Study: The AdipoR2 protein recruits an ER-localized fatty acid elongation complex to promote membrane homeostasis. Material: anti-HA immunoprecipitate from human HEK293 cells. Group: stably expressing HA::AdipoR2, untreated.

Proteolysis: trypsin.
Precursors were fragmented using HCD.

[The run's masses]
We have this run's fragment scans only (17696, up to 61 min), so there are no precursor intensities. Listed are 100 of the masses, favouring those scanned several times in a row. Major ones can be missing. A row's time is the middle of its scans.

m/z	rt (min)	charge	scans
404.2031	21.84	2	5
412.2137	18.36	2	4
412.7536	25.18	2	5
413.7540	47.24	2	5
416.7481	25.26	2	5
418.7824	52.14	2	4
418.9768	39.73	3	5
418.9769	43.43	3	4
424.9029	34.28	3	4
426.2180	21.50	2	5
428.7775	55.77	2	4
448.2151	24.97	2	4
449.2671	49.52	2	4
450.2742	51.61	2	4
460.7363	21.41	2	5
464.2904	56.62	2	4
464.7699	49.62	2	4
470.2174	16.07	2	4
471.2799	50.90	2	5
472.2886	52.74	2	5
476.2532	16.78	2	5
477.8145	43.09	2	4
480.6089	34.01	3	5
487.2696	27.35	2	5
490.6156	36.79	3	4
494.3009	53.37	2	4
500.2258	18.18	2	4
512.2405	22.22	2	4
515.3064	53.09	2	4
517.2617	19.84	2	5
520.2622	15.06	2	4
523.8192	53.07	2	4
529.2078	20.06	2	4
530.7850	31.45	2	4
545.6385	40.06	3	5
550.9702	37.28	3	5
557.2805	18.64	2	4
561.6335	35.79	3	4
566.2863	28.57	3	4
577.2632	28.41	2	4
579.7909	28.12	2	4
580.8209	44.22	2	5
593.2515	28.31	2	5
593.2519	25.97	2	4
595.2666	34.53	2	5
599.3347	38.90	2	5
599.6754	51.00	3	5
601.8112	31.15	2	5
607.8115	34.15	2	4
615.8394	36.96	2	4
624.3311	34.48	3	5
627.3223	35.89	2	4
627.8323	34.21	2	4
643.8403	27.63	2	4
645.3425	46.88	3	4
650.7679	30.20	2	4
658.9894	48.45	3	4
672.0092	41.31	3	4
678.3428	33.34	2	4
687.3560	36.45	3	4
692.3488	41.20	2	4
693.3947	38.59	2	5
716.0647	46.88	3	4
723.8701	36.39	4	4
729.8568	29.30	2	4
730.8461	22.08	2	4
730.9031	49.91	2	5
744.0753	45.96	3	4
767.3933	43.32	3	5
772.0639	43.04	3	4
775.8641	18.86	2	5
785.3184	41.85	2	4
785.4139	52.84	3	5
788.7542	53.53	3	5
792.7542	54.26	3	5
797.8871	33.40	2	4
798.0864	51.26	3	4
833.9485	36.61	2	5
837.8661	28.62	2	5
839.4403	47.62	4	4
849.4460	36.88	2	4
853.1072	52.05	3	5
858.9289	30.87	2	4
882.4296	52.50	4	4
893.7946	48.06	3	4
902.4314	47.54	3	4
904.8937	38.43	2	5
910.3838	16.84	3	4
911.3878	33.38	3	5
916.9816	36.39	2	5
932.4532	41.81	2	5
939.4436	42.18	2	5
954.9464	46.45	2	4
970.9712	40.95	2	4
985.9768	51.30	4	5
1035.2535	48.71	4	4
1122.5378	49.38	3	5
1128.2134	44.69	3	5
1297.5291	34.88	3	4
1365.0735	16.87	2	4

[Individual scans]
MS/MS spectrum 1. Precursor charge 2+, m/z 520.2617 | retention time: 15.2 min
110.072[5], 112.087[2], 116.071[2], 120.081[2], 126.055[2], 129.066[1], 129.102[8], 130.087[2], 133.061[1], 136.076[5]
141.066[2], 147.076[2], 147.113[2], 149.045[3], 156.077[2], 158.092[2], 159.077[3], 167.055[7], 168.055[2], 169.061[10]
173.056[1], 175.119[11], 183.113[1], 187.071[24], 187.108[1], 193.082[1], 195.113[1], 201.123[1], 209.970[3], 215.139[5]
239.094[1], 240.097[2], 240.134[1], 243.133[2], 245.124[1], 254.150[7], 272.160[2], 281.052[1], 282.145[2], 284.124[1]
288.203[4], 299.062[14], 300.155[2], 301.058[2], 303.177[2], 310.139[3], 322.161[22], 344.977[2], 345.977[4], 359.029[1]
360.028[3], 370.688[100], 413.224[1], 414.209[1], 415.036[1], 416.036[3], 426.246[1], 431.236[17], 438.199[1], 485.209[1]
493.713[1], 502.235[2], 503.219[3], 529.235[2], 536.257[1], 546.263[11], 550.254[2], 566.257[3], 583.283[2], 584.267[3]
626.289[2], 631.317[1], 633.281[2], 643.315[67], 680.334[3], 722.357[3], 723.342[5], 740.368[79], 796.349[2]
Assignment: EGIPPDQQR
Certainty: confident
From: Ubiquitin-ribosomal protein eL40 fusion protein (UBA52, P62987) (or a close relative)
Peak assignments: {"y6²⁺": 370.688, "y6": 740.368, "y5": 643.315, "b2": 187.071, "y5²⁺": 322.161, "y3": 431.236, "y1": 175.119, "y4": 546.263, "b2-H2O": 169.061, "y6-NH3": 723.342, "y6-H2O": 722.357, "int(PPDQQ)": 566.257, "a2": 159.077, "int(PPD)": 310.139, "b3": 300.155, "y5-NH3": 626.289, "y1-NH3": 158.092, "y2": 303.177, "a3": 272.160, "y4-NH3": 529.235, "Imm-R-NH3": 112.087, "b3-H2O": 282.145, "y3-H2O": 413.224, "int(PP)": 195.113, "int(PPDQ)": 438.199, "y3-NH3": 414.209}

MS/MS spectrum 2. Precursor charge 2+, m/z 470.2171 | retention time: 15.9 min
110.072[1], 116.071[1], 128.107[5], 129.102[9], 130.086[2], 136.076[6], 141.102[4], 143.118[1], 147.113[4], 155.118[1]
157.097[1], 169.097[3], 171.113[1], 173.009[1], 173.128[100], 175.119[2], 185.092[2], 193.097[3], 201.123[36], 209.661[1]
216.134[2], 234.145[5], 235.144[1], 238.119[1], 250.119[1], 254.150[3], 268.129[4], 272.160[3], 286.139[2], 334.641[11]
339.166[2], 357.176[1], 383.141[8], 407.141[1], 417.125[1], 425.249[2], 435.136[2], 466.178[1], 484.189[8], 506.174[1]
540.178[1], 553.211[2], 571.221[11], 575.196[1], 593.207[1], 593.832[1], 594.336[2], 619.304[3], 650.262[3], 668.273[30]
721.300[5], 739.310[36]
Assignment: TVAPSTC[+45.9877]SK
Certainty: confident
Peak assignments: {"a2": 173.128, "y7": 739.310, "b2": 201.123, "y6": 668.273, "y5": 571.221, "y6²⁺": 334.641, "y1-H2O": 129.102, "y3": 383.141, "y4": 484.189, "y7-H2O": 721.300, "y2": 234.145, "int(AP-CO)": 141.102, "y1": 147.113, "int(PST-H2O)": 268.129, "b3": 272.160, "int(AP)": 169.097, "b3-H2O": 254.150, "y6-H2O": 650.262, "y1-NH3": 130.086, "int(PS)": 185.092, "y5-H2O": 553.211, "y2-H2O": 216.134, "int(PST)": 286.139, "int(PSTC[+45.9877])": 435.136, "int(VA-CO)": 143.118, "int(PS-CO)": 157.097, "int(APST)": 357.176, "int(VA)": 171.113, "y4-H2O": 466.178}

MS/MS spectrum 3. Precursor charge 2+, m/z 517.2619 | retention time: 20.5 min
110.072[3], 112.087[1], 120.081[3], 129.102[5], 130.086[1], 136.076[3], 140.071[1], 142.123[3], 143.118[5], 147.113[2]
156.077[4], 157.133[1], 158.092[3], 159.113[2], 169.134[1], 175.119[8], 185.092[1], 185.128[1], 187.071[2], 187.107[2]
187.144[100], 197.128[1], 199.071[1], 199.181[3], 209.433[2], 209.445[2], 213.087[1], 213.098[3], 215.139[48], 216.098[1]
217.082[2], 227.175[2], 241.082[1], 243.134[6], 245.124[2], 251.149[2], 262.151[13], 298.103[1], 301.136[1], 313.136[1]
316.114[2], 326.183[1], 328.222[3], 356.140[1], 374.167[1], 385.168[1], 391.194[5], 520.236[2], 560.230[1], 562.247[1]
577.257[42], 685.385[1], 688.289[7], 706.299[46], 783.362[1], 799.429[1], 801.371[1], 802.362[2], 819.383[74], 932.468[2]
Assignment: TLLEGEESR
Certainty: confident
From: Keratin, type II cytoskeletal 1 (KRT1, P04264) (or a close relative), a common contaminant
Peak assignments: {"a2": 187.144, "y7": 819.383, "b2": 215.139, "y6": 706.299, "y5": 577.257, "y2": 262.151, "y1": 175.119, "y6-H2O": 688.289, "int(LE)": 243.134, "y3": 391.194, "int(LL-CO)": 199.181, "b3": 328.222, "y1-NH3": 158.092, "y4": 520.236, "y2-NH3": 245.124, "y7-NH3": 802.362, "y8": 932.468, "int(EG)": 187.071, "int(EGE)": 316.114, "int(ES)": 217.082, "int(LL)": 227.175, "b2-H2O": 197.128, "int(ES-H2O)": 199.071, "y7-H2O": 801.371, "int(EGE-H2O)": 298.103, "y3-NH3": 374.167, "y5-NH3": 560.230, "Imm-R-NH3": 112.087}

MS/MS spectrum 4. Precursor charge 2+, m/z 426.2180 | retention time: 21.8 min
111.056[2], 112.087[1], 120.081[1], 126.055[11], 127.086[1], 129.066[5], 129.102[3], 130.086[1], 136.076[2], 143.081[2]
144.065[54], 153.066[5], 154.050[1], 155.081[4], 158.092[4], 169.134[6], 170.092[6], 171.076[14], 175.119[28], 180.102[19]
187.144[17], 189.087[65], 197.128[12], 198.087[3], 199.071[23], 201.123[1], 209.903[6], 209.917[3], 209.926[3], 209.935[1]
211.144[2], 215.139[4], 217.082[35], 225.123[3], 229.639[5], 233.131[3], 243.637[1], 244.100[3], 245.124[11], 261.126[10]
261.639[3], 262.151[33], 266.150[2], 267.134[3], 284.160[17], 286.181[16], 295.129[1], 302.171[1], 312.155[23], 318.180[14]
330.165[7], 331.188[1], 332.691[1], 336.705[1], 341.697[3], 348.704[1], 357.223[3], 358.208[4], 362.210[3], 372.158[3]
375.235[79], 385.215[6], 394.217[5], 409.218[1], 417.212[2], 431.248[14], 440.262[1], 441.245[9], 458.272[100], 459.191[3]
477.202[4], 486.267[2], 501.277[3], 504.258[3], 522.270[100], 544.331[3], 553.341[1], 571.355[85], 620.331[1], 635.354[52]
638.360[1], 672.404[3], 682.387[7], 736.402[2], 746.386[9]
Assignment: DTLM[+15.9949]ISR
Certainty: confident
Peak assignments: {"y4-CH4SO": 458.272, "y4": 522.270, "y5-CH4SO": 571.355, "y3": 375.235, "a2": 189.087, "y5": 635.354, "b2": 217.082, "y2": 262.151, "y1": 175.119, "b2-H2O": 199.071, "b3-H2O": 312.155, "int(TL-CO)": 187.144, "y5-CH4SO²⁺": 286.181, "y5²⁺": 318.180, "int(TL-H2O)": 197.128, "y2-NH3": 245.124, "int(LM[+15.9949])": 261.126, "b3": 330.165, "y4-CH4SO²⁺": 229.639, "precursor-CH4SO²⁺": 394.217, "int(TL)": 215.139, "y1-NH3": 158.092, "b4": 477.202, "y3-NH3": 358.208, "y6-CH4SO": 672.404, "y3-H2O": 357.223, "int(LM[+15.9949]-CO)": 233.131, "y4-H2O": 504.258, "b4-H2O": 459.191, "y4²⁺": 261.639, "precursor-H2O²⁺": 417.212, "y6": 736.402, "Imm-R-NH3": 112.087, "int(IS)": 201.123, "a3": 302.171}

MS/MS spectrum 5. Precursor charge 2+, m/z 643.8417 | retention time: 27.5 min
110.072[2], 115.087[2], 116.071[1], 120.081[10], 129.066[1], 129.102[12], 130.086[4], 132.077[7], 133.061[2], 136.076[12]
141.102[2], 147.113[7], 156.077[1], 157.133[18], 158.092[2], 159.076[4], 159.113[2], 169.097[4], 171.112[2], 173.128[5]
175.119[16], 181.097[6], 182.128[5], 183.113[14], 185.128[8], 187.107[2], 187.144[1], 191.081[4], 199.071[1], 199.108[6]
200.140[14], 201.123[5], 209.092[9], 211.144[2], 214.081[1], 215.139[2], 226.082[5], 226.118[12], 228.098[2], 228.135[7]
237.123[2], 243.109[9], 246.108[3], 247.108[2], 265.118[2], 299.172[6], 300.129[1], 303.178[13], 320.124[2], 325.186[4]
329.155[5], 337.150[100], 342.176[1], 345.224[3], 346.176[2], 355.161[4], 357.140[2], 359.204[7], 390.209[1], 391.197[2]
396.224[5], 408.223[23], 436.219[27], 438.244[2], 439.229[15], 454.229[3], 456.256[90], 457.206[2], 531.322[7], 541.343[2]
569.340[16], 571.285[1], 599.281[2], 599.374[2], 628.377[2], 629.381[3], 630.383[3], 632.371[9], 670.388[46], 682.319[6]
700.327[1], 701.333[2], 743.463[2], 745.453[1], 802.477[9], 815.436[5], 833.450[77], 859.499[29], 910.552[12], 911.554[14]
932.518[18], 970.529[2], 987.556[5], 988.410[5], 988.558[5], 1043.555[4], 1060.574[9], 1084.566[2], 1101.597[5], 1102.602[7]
Assignment: EPQVYTLPPSR
Certainty: confident
From: Immunoglobulin gamma-1 heavy chain (P0DOX5) (or a close relative)
Peak assignments: {"b3-H2O": 337.150, "y4": 456.256, "y7": 833.450, "y6": 670.388, "b4-H2O": 436.219, "y7-H2O²⁺": 408.223, "y8": 932.518, "y5": 569.340, "y1": 175.119, "y4-NH3": 439.229, "int(QV-CO)": 200.140, "Imm-Y": 136.076, "int(PQ)": 226.118, "b2-H2O": 209.092, "y9": 1060.574, "y3": 359.204, "int(QV)": 228.135, "a2": 199.108, "y7-H2O": 815.436, "b3": 355.161, "int(PQV)": 325.186, "y9-NH3": 1043.555, "b4": 454.229, "y4-H2O": 438.244, "int(QVY)": 391.197, "int(TL)": 215.139, "y1-NH3": 158.092, "int(YT)": 265.118, "int(YT-CO)": 237.123, "b5-H2O": 599.281, "int(YT-H2O)": 247.108, "int(LP)": 211.144, "y3-NH3": 342.176, "int(TL-CO)": 187.144, "b6-H2O": 700.327}

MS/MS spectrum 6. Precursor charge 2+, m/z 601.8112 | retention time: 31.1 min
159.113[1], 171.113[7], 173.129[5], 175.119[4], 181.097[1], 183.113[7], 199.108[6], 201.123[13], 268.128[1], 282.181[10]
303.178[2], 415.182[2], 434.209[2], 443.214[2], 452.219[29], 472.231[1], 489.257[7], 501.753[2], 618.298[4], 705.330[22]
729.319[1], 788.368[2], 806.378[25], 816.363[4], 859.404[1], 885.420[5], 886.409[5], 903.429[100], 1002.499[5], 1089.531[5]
Assignment: LSVPTSEWQR
Certainty: confident
Peak assignments: {"y7": 903.429, "y7²⁺": 452.219, "y6": 806.378, "y5": 705.330, "b2": 201.123, "b3-H2O": 282.181, "y3": 489.257, "b2-H2O": 183.113, "int(PT-CO)": 171.113, "int(PT)": 199.108, "a2": 173.129, "y9": 1089.531, "y8": 1002.499, "y7-NH3": 886.409, "y7-H2O": 885.420, "y1": 175.119, "y4": 618.298, "int(PTSE)": 415.182, "y7-H2O²⁺": 443.214, "y6-H2O": 788.368, "y8²⁺": 501.753, "y2": 303.178, "int(PT-H2O)": 181.097, "y3-NH3": 472.231, "int(PTSEWQ)": 729.319}

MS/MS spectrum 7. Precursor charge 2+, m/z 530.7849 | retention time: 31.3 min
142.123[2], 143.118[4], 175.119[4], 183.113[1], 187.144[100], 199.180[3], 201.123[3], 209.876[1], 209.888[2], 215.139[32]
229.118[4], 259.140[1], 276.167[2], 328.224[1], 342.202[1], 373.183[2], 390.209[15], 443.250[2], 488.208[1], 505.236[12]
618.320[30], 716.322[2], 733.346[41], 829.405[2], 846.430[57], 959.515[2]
Assignment: TLLDIDNTR
Certainty: confident
From: Keratin, type I cytoskeletal 9 (KRT9, P35527) (or a close relative), a common contaminant
Peak assignments: {"a2": 187.144, "y7": 846.430, "y6": 733.346, "b2": 215.139, "y5": 618.320, "y3": 390.209, "y4": 505.236, "y1": 175.119, "int(LD)": 229.118, "int(LD-CO)": 201.123, "y7-NH3": 829.405, "y2": 276.167, "y3-NH3": 373.183, "y6-NH3": 716.322, "y8": 959.515, "b4": 443.250, "y4-NH3": 488.208, "b3": 328.224, "y2-NH3": 259.140, "int(LLD)": 342.202}

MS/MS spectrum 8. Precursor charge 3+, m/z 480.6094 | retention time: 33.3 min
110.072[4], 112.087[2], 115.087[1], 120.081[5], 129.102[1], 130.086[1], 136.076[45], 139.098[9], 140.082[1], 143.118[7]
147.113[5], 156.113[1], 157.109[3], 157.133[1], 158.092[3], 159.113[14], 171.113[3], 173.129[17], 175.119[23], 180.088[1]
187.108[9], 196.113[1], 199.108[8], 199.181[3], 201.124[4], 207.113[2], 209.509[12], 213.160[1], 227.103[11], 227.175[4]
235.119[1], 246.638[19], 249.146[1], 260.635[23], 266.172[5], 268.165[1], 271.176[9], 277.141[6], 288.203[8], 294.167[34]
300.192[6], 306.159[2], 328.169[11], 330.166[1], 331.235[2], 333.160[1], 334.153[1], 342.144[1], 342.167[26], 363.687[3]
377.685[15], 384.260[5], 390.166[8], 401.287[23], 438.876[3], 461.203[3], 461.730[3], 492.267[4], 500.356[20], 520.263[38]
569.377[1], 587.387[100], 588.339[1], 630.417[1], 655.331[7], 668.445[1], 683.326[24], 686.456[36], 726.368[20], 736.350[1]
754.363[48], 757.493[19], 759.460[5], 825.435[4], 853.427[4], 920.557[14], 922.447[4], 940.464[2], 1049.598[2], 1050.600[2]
Assignment: RHPEYAVSVLLR
Certainty: confident
From: Albumin (ALB, P02769, Bos taurus), a common contaminant
Peak assignments: {"y5": 587.387, "b6": 754.363, "Imm-Y": 136.076, "b4": 520.263, "y6": 686.456, "b2": 294.167, "b5²⁺": 342.167, "b5": 683.326, "b4²⁺": 260.635, "y3": 401.287, "y1": 175.119, "y4": 500.356, "a6": 726.368, "y7": 757.493, "b6²⁺": 377.685, "y8": 920.557, "int(PE)": 227.103, "y2-NH3": 271.176, "b3-H2O²⁺": 187.108, "y2": 288.203, "int(PEY)": 390.166, "int(PE-CO)": 199.108, "int(AV-CO)": 143.118, "a5": 655.331, "b2-NH3": 277.141, "int(SVL)": 300.192, "y3-NH3": 384.260, "a2": 266.172, "a4": 492.267, "Imm-H": 110.072, "a7": 825.435, "b8-H2O": 922.447, "b7": 853.427, "int(LL)": 227.175, "b8-H2O²⁺": 461.730, "y1-H2O": 157.109, "int(PEYA)": 461.203, "int(LL-CO)": 199.181, "y1-NH3": 158.092, "int(AV)": 171.113, "y9 M+1": 1050.600, "y9": 1049.598, "Imm-R-NH3": 112.087, "b8": 940.464, "y5-H2O": 569.377, "int(HP)": 235.119, "y6-H2O": 668.445, "int(VL)": 213.160, "b5-H2O²⁺": 333.160, "b6-H2O": 736.350, "b3²⁺": 196.113}

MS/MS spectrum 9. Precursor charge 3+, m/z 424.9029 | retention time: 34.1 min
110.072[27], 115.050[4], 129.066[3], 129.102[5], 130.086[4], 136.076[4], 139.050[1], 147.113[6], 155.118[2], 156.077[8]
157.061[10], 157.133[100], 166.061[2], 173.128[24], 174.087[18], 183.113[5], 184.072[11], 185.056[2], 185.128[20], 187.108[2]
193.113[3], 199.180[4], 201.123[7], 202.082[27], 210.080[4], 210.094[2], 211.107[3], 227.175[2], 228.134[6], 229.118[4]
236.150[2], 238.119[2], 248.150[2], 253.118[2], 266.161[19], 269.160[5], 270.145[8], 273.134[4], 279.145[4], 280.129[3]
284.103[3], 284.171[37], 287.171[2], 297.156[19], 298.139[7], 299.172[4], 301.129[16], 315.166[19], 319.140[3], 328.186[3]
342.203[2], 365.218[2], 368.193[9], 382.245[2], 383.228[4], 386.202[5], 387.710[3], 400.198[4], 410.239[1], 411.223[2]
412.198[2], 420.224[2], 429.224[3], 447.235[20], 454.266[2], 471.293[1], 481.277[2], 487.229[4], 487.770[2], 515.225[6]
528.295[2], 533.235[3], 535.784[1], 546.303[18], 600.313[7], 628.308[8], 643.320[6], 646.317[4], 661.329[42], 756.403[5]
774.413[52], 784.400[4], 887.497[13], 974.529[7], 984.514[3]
Assignment: ALNSIIDVYHK
Certainty: confident
From: Protein S100-A8 (S100A8, P05109)
Peak assignments: {"a2": 157.133, "y6": 774.413, "y5": 661.329, "y2": 284.171, "Imm-H": 110.072, "int(NS)": 202.082, "int(SI-CO)": 173.128, "y3": 447.235, "b2": 185.128, "int(LNS-H2O)": 297.156, "int(LNS)": 315.166, "y2-H2O": 266.161, "int(NS-CO)": 174.087, "y4": 546.303, "int(YH)": 301.129, "y7": 887.497, "int(NS-H2O)": 184.072, "b4-H2O": 368.193, "y8": 974.529, "int(SI)": 201.123, "y1": 147.113, "int(LN)": 228.134, "y5-H2O": 643.320, "int(DVYH)": 515.225, "y1-H2O": 129.102, "int(SI-H2O)": 183.113, "b4": 386.202, "y6-H2O": 756.403, "int(II-CO)": 199.180, "int(VYH)": 400.198, "int(YH-CO)": 273.134, "b3": 299.172, "y1-NH3": 130.086, "Imm-Y": 136.076, "int(ID)": 229.118, "y6²⁺": 387.710, "y3-H2O": 429.224, "int(IDV)": 328.186, "int(IID)": 342.203, "b5-H2O": 481.277, "int(II)": 227.175, "y8²⁺": 487.770, "y4-H2O": 528.295, "y9-H2O²⁺": 535.784}

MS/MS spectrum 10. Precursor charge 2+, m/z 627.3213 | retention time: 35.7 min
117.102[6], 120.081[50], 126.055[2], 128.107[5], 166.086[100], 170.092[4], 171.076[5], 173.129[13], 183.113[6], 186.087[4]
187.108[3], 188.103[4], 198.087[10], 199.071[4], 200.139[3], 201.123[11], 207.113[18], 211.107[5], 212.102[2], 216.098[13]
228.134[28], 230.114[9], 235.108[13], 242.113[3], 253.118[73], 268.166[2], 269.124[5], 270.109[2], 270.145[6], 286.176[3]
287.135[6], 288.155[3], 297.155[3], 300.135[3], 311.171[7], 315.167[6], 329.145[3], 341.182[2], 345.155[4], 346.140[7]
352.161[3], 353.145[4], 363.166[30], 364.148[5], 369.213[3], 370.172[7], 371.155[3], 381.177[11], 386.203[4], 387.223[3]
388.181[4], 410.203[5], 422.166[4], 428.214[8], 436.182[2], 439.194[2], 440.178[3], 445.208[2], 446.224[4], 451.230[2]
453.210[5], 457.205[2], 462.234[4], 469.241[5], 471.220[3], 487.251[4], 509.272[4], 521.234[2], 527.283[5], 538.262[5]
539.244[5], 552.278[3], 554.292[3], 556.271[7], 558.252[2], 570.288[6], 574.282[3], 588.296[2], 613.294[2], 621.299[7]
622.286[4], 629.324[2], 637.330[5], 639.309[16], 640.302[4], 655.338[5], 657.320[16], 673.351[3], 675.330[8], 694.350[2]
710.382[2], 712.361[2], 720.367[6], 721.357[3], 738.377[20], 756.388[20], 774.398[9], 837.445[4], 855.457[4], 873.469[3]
Assignment: VTQGTTSVVQSF
Certainty: confident
Peak assignments: {"y1": 166.086, "y2": 253.118, "Imm-F": 120.081, "y3-H2O": 363.166, "int(VQ)": 228.134, "b8-H2O": 756.388, "b7-H2O": 657.320, "int(QS)": 216.098, "a2": 173.129, "y2-H2O": 235.108, "y3": 381.177, "b2": 201.123, "int(QS-H2O)": 198.087, "int(TQ)": 230.114, "b8": 774.398, "b7": 675.330, "b3-H2O": 311.171, "b2-H2O": 183.113, "int(TQG)": 287.135, "int(TSV-H2O)": 270.145, "b6-H2O": 570.288, "int(VQS)": 315.167, "b5-H2O": 469.241, "int(TQG-H2O)": 269.124, "y3-NH3": 364.148, "b9-H2O": 855.457, "b4": 386.203, "int(TQGT)": 388.181, "y4-H2O": 462.234, "b5": 487.251, "int(QG)": 186.087, "int(QS-CO)": 188.103, "int(TSVV)": 387.223, "int(SV)": 187.108, "b9": 873.469, "int(VQS-H2O)": 297.155, "int(TSV)": 288.155, "int(VQ-CO)": 200.139, "int(SVV)": 286.176, "int(SVV-H2O)": 268.166, "b6": 588.296, "int(TQ-H2O)": 212.102}

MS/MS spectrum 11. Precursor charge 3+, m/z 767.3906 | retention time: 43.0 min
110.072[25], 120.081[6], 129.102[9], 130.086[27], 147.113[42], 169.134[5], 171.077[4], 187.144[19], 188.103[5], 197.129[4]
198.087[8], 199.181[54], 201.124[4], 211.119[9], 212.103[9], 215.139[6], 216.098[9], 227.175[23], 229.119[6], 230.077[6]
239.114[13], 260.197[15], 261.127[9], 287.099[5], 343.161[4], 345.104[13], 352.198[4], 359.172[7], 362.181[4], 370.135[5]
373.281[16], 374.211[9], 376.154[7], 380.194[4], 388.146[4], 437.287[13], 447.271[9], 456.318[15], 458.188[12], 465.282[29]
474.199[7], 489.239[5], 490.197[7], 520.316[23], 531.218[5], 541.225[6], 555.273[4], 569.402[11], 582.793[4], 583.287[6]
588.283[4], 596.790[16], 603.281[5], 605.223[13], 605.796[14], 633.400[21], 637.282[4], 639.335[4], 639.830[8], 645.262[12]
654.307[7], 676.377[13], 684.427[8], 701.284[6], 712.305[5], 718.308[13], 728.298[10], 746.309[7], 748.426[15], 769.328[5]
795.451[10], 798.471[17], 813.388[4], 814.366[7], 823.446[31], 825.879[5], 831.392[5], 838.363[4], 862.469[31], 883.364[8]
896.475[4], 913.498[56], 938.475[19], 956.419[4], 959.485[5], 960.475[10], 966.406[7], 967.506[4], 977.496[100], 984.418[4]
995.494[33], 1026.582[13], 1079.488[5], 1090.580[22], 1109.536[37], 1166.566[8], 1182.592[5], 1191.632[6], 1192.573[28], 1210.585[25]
Assignment: IITHPNFN[+0.9840]GNTLDNDIM[+15.9949]LIK
Certainty: confident
From: Trypsin (P00761, Sus scrofa), a common contaminant
Peak assignments: {"y8": 977.496, "y8-CH4SO": 913.498, "a2": 199.181, "y1": 147.113, "b10": 1109.536, "b9": 995.494, "y7": 862.469, "b7": 823.446, "b4": 465.282, "b11-H2O": 1192.573, "y1-NH3": 130.086, "b11": 1210.585, "Imm-H": 110.072, "b2": 227.175, "y4": 520.316, "y9": 1090.580, "y5": 633.400, "b8": 938.475, "y3²⁺": 187.144, "y7-CH4SO": 798.471, "y3": 373.281, "b11-H2O²⁺": 596.790, "y2": 260.197, "y6": 748.426, "y4-CH4SO": 456.318, "b11²⁺": 605.796, "int(TH)": 239.114, "y9-CH4SO": 1026.582, "a4": 437.287, "b6": 676.377, "int(DND)": 345.104, "int(LDND)": 458.188, "int(PNFN[+0.9840]GN)": 645.262, "y5-CH4SO": 569.402, "y8-NH3": 960.475, "a7": 795.451, "y1-H2O": 129.102, "int(IM[+15.9949])": 261.127, "int(PN)": 212.103, "int(IM[+15.9949]L)": 374.211, "b4-H2O": 447.271, "int(NT)": 216.098, "int(TH-CO)": 211.119, "int(NT-H2O)": 198.087, "y6-CH4SO": 684.427, "int(PNF)": 359.172, "int(NDIM[+15.9949])": 490.197, "int(DIM[+15.9949])": 376.154, "int(PNFN[+0.9840])": 474.199, "int(IT)": 215.139, "int(DN)": 230.077, "y10": 1191.632, "Imm-F": 120.081, "int(LD)": 229.119, "int(N[+0.9840]GN)": 287.099, "int(DIM[+15.9949]L)": 489.239, "y8-H2O": 959.485, "b15-NH3²⁺": 825.879, "int(PNFN[+0.9840]G)": 531.218, "int(NT-CO)": 188.103, "a11": 1182.592, "b10²⁺": 555.273, "int(ITH)": 352.198, "int(IT-H2O)": 197.129, "int(LDN)": 343.161, "int(N[+0.9840]GNT)": 388.146, "a9": 967.506, "int(LD-CO)": 201.124}

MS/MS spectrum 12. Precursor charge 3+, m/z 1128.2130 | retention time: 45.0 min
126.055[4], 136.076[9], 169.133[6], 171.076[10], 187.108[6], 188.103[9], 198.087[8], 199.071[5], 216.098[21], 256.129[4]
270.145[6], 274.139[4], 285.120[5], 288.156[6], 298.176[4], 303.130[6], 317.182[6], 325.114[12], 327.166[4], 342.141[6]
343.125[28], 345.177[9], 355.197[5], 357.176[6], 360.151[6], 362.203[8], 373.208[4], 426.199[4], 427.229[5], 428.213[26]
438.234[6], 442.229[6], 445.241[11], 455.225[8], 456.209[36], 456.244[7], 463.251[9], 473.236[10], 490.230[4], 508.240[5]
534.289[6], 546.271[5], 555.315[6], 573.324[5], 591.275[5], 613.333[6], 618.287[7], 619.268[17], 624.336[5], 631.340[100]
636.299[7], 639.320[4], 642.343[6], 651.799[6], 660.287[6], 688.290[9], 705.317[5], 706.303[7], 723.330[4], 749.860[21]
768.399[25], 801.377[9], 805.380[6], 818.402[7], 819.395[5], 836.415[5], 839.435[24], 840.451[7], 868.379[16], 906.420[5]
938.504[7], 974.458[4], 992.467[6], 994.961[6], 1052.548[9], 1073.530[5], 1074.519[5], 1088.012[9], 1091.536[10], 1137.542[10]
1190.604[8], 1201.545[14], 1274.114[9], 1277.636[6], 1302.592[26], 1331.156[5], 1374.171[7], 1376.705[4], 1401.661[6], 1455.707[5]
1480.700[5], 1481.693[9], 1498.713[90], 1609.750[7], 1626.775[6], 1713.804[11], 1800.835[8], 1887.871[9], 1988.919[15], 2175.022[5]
Assignment: QSSGLYSLSSVVSVTSSSQPVTC[+45.9877]NVAHPATNTK
Certainty: confident
Peak assignments: {"y6": 631.340, "y14": 1498.713, "b5-NH3": 456.209, "b4-NH3": 343.125, "y12": 1302.592, "y7": 768.399, "y8": 839.435, "y14²⁺": 749.860, "b2": 216.098, "b6-NH3": 619.268, "y19": 1988.919, "y11": 1201.545, "y4-H2O": 445.241, "y16": 1713.804, "b11-H2O": 1091.536, "b5": 473.236, "y22²⁺": 1137.542, "y18": 1887.871, "y10": 1052.548, "y21²⁺": 1088.012, "a2": 188.103, "Imm-Y": 136.076, "y4": 463.251, "y14-NH3": 1481.693, "y25²⁺": 1274.114, "y3-NH3": 345.177, "b12-H2O": 1190.604, "y3": 362.203, "b5-H2O": 455.225, "y17": 1800.835, "b2-H2O": 198.087, "b7-NH3": 706.303, "y15-NH3": 1609.750, "b6-H2O": 618.287, "b8-H2O": 818.402, "y27²⁺": 1374.171, "b6": 636.299, "y9": 938.504, "int(SLS)": 288.156, "b13-H2O": 1277.636, "b3": 303.130, "y19²⁺": 994.961, "b4-H2O": 342.141, "y15-NH3²⁺": 805.380, "b10-H2O": 992.467, "y6-H2O": 613.333, "y5": 534.289, "int(SV)": 187.108, "int(PVTC[+45.9877]NV)": 660.287, "y12²⁺": 651.799, "y13": 1401.661, "y15": 1626.775, "b4": 360.151, "int(PAT)": 270.145, "b2-NH3": 199.071, "y14-H2O": 1480.700, "b8": 836.415, "y21": 2175.022, "b8-NH3": 819.395, "y28²⁺": 1455.707, "b3-H2O": 285.120, "b7-H2O": 705.317, "b9-NH3": 906.420, "int(SSV-H2O)": 256.129, "b7": 723.330, "int(PVT)": 298.176, "b14-H2O": 1376.705, "int(SSV)": 274.139, "int(SSVV)": 373.208}

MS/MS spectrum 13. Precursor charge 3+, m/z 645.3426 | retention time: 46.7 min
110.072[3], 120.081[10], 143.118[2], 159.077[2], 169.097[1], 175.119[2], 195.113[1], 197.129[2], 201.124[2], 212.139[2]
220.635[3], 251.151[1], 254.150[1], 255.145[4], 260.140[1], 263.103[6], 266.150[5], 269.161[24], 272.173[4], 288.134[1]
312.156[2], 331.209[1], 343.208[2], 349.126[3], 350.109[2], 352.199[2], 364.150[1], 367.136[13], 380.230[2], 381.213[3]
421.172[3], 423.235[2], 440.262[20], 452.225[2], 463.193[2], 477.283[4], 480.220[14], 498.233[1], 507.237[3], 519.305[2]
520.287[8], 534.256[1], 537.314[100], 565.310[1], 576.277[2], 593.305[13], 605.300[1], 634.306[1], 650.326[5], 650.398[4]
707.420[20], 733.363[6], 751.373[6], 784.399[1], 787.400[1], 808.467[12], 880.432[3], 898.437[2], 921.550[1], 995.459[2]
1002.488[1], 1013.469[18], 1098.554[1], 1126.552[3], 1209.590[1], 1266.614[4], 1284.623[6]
Assignment: DNHLLGTFDLTGIPPAPR
Certainty: confident
From: Endoplasmic reticulum chaperone BiP (HSPA5, P11021)
Peak assignments: {"y5": 537.314, "y5²⁺": 269.161, "y7": 707.420, "y4": 440.262, "b9": 1013.469, "b4": 480.220, "b3": 367.136, "b5": 593.305, "y8": 808.467, "Imm-F": 120.081, "y5-NH3": 520.287, "b12": 1284.623, "b7": 751.373, "b7-H2O": 733.363, "int(FD)": 263.103, "int(PPA)": 266.150, "b6": 650.326, "b12-H2O": 1266.614, "y2": 272.173, "y2-NH3": 255.145, "y6": 650.398, "b10": 1126.552, "y4²⁺": 220.635, "b8-H2O": 880.432, "Imm-H": 110.072, "b3-H2O": 349.126, "int(GTFD)": 421.172, "b9²⁺": 507.237, "b8": 898.437, "int(GT)": 159.077, "y3": 343.208, "y1": 175.119, "b4-NH3": 463.193, "a4": 452.225, "b9-H2O": 995.459, "b3-NH3": 350.109, "b5-NH3": 576.277, "y4-NH3": 423.235, "b11-H2O²⁺": 605.300, "int(HL)": 251.151, "int(PP)": 195.113, "b12-NH3²⁺": 634.306, "b9-H2O²⁺": 498.233, "a5": 565.310, "int(TFD)": 364.150, "b11-H2O": 1209.590, "b15-H2O²⁺": 787.400, "a10": 1098.554, "int(PA)": 169.097, "y9": 921.550}

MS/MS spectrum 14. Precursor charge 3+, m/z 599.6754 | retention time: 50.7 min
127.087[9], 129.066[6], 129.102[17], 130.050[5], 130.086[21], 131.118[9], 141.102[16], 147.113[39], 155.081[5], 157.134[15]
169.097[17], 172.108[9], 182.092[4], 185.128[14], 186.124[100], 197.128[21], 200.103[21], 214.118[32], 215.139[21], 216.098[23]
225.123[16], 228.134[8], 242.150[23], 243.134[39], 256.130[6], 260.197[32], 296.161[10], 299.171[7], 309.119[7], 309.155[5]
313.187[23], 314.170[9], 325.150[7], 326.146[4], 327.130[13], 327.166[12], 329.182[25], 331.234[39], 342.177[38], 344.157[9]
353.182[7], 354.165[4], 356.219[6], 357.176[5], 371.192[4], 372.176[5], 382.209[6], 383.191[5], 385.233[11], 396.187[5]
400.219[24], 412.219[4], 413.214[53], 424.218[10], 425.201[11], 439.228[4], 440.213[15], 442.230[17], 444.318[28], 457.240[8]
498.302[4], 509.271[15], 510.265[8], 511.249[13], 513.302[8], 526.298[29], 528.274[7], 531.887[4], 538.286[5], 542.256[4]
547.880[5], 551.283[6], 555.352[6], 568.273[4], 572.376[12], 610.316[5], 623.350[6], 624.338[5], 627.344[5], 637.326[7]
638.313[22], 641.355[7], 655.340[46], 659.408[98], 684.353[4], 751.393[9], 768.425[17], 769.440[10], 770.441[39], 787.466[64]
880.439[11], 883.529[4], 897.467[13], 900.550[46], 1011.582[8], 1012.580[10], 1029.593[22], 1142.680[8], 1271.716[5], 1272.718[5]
Assignment: NVQALEIELQSQLALK
Certainty: confident
From: Keratin, type I cytoskeletal 10 (KRT10, P13645) (or a close relative), a common contaminant
Peak assignments: {"a2": 186.124, "y6": 659.408, "y7": 787.466, "b4": 413.214, "y8": 900.550, "b6": 655.340, "y1": 147.113, "int(LE)": 243.134, "y3": 331.234, "y7-NH3": 770.441, "b3": 342.177, "b2": 214.118, "y2": 260.197, "b5": 526.298, "y4": 444.318, "int(LQS)": 329.182, "int(SQLA)": 400.219, "int(LQ)": 242.150, "int(QS)": 216.098, "int(QAL)": 313.187, "y9": 1029.593, "b6-NH3": 638.313, "int(LE-CO)": 215.139, "int(QA)": 200.103, "y1-NH3": 130.086, "y1-H2O": 129.102, "b7": 768.425, "int(QALE)": 442.230, "int(LE-H2O)": 225.123, "int(AL-CO)": 157.134, "b5-NH3": 509.271, "int(AL)": 185.128, "b8": 897.467, "y5": 572.376, "y7-H2O²⁺": 385.233, "b8-NH3": 880.439, "int(ALE-H2O)": 296.161, "y9-H2O M+1": 1012.580, "b7-NH3": 751.393, "int(ALE)": 314.170, "int(QSQ)": 344.157, "int(QA-CO)": 172.108, "int(VQ)": 228.134, "int(LQSQ)": 457.240, "y9-H2O": 1011.582, "y10": 1142.680, "int(VQA)": 299.171, "int(ELQ-H2O)": 353.182, "b6-H2O": 637.326, "b3-NH3": 325.150, "y5-NH3": 555.352, "int(LEI)": 356.219, "b4-NH3": 396.187, "a6": 627.344, "int(EIE)": 372.176, "y11 M+1": 1272.718, "y11": 1271.716, "a5": 498.302, "int(QSQ-H2O)": 326.146, "int(ELQ)": 371.192, "int(EIE-H2O)": 354.165, "y8-NH3": 883.529}

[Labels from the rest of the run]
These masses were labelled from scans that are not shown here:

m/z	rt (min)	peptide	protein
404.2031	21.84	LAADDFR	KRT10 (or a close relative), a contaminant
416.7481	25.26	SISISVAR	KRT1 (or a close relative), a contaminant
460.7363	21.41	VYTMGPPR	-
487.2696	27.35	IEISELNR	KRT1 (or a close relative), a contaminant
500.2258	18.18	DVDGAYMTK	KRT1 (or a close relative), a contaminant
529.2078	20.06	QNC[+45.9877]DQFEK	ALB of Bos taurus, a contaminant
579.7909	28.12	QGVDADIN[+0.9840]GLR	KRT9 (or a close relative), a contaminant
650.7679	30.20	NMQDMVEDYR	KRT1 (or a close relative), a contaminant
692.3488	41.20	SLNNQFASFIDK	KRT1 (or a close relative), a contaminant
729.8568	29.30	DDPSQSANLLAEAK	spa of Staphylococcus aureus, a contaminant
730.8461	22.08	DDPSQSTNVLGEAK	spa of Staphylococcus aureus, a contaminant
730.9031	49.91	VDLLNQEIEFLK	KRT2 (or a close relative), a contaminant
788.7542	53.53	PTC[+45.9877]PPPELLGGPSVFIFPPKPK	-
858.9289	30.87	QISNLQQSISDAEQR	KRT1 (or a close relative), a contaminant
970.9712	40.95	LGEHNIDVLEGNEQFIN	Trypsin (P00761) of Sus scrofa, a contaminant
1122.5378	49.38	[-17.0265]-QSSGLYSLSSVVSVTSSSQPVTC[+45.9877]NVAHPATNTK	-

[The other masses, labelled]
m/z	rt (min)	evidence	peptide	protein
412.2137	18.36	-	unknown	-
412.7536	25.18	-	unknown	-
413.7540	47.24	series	probably an ethoxylated polymer, in a series 44.026 Da apart in neutral mass	-
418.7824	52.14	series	probably an ethoxylated polymer, in a series 44.026 Da apart in neutral mass	-
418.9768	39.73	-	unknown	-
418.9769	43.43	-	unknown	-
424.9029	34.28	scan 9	ALNSIIDVYHK	S100A8
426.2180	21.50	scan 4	DTLM[+15.9949]ISR	-
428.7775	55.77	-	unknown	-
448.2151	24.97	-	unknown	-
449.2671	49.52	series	probably an ethoxylated polymer, in a series 44.026 Da apart in neutral mass	-
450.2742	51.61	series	probably an ethoxylated polymer, in a series 44.026 Da apart in neutral mass	-
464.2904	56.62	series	probably an ethoxylated polymer, in a series 44.026 Da apart in neutral mass	-
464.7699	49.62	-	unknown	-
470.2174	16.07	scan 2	TVAPSTC[+45.9877]SK	-
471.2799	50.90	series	probably an ethoxylated polymer, in a series 44.026 Da apart in neutral mass	-
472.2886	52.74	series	probably an ethoxylated polymer, in a series 44.026 Da apart in neutral mass	-
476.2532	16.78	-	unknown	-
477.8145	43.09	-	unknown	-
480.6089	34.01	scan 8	RHPEYAVSVLLR	ALB of Bos taurus, a contaminant
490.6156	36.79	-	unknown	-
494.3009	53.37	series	probably an ethoxylated polymer, in a series 44.026 Da apart in neutral mass	-
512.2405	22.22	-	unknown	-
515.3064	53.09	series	probably an ethoxylated polymer, in a series 44.026 Da apart in neutral mass	-
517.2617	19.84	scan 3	TLLEGEESR	KRT1 (or a close relative), a contaminant
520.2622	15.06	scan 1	EGIPPDQQR	UBA52 (or a close relative)
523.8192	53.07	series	probably an ethoxylated polymer, in a series 44.026 Da apart in neutral mass	-
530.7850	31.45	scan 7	TLLDIDNTR	KRT9 (or a close relative), a contaminant
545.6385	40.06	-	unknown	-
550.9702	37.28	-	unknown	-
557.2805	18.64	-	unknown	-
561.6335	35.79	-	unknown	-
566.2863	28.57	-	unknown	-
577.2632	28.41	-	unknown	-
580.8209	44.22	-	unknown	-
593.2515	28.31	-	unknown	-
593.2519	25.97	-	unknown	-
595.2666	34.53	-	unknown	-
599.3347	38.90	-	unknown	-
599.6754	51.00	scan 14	NVQALEIELQSQLALK	KRT10 (or a close relative), a contaminant
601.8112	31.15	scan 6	LSVPTSEWQR	-
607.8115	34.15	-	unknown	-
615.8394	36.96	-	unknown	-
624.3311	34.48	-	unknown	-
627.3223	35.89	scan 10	VTQGTTSVVQSF	-
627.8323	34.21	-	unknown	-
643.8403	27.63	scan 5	EPQVYTLPPSR	Immunoglobulin gamma-1 heavy chain (P0DOX5) (or a close relative)
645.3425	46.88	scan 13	DNHLLGTFDLTGIPPAPR	HSPA5
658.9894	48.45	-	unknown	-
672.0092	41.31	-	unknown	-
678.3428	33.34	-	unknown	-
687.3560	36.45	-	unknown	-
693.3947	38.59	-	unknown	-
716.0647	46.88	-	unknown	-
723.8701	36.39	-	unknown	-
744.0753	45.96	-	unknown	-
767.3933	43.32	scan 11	IITHPNFN[+0.9840]GNTLDNDIM[+15.9949]LIK	Trypsin (P00761) of Sus scrofa, a contaminant
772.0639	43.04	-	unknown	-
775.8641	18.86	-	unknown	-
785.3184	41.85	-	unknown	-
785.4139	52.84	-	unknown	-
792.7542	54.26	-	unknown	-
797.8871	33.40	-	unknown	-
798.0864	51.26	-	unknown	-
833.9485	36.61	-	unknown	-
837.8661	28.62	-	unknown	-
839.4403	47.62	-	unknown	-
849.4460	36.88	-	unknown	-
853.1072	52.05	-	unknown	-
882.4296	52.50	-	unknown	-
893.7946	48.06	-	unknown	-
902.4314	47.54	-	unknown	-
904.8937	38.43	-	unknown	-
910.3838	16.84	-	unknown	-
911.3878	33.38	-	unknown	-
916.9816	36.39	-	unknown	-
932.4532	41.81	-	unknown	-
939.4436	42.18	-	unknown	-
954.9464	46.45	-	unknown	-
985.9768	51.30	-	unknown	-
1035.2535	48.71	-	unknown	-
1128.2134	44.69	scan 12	QSSGLYSLSSVVSVTSSSQPVTC[+45.9877]NVAHPATNTK	-
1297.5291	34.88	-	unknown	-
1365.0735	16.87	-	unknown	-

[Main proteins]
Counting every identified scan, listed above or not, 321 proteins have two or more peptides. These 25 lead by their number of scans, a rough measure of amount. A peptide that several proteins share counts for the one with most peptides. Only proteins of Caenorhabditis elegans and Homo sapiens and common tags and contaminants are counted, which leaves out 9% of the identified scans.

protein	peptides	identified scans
Keratin, type II cytoskeletal 1 (KRT1, P04264), a common contaminant	100	322
Keratin, type I cytoskeletal 9 (KRT9, P35527), a common contaminant	71	237
Keratin, type I cytoskeletal 10 (KRT10, P13645), a common contaminant	67	227
Keratin, type II cytoskeletal 2 epidermal (KRT2, P35908), a common contaminant	71	183
Heat shock 70 kDa protein 1A (HSPA1A, P0DMV8)	46	128
Trypsin (P00761, Sus scrofa), a common contaminant	35	127
Albumin (ALB, P02769, Bos taurus), a common contaminant	52	112
Desmoplakin (DSP, P15924)	89	105
Immunoglobulin G-binding protein A (spa, P38507, Staphylococcus aureus), a common contaminant	32	89
Keratin, type I cytoskeletal 14 (KRT14, P02533), a common contaminant	35	87
Keratin, type II cytoskeletal 5 (KRT5, P13647), a common contaminant	40	81
Stress-70 protein, mitochondrial (HSPA9, P38646)	38	76
Heat shock cognate 71 kDa protein (HSPA8, P11142)	32	74
Breast cancer anti-estrogen resistance protein 1 (BCAR1, P56945)	37	62
Endoplasmic reticulum chaperone BiP (HSPA5, P11021)	32	58
Albumin (ALB, P02768)	35	54
Hornerin (HRNR, Q86YZ3), a common contaminant	31	47
Keratin, type II cytoskeletal 6A (KRT6A, P02538), a common contaminant	26	47
Desmoglein-1 (DSG1, Q02413), a common contaminant	24	41
Keratin, type I cytoskeletal 16 (KRT16, P08779), a common contaminant	21	41
Junction plakoglobin (JUP, P14923)	29	40
Serpin B3 (SERPINB3, P29508)	23	39
Filaggrin-2 (FLG2, Q5D862), a common contaminant	27	36
Protein S100-A9 (S100A9, P06702)	9	32
Actin, cytoplasmic 2 (ACTG1, P63261)	17	30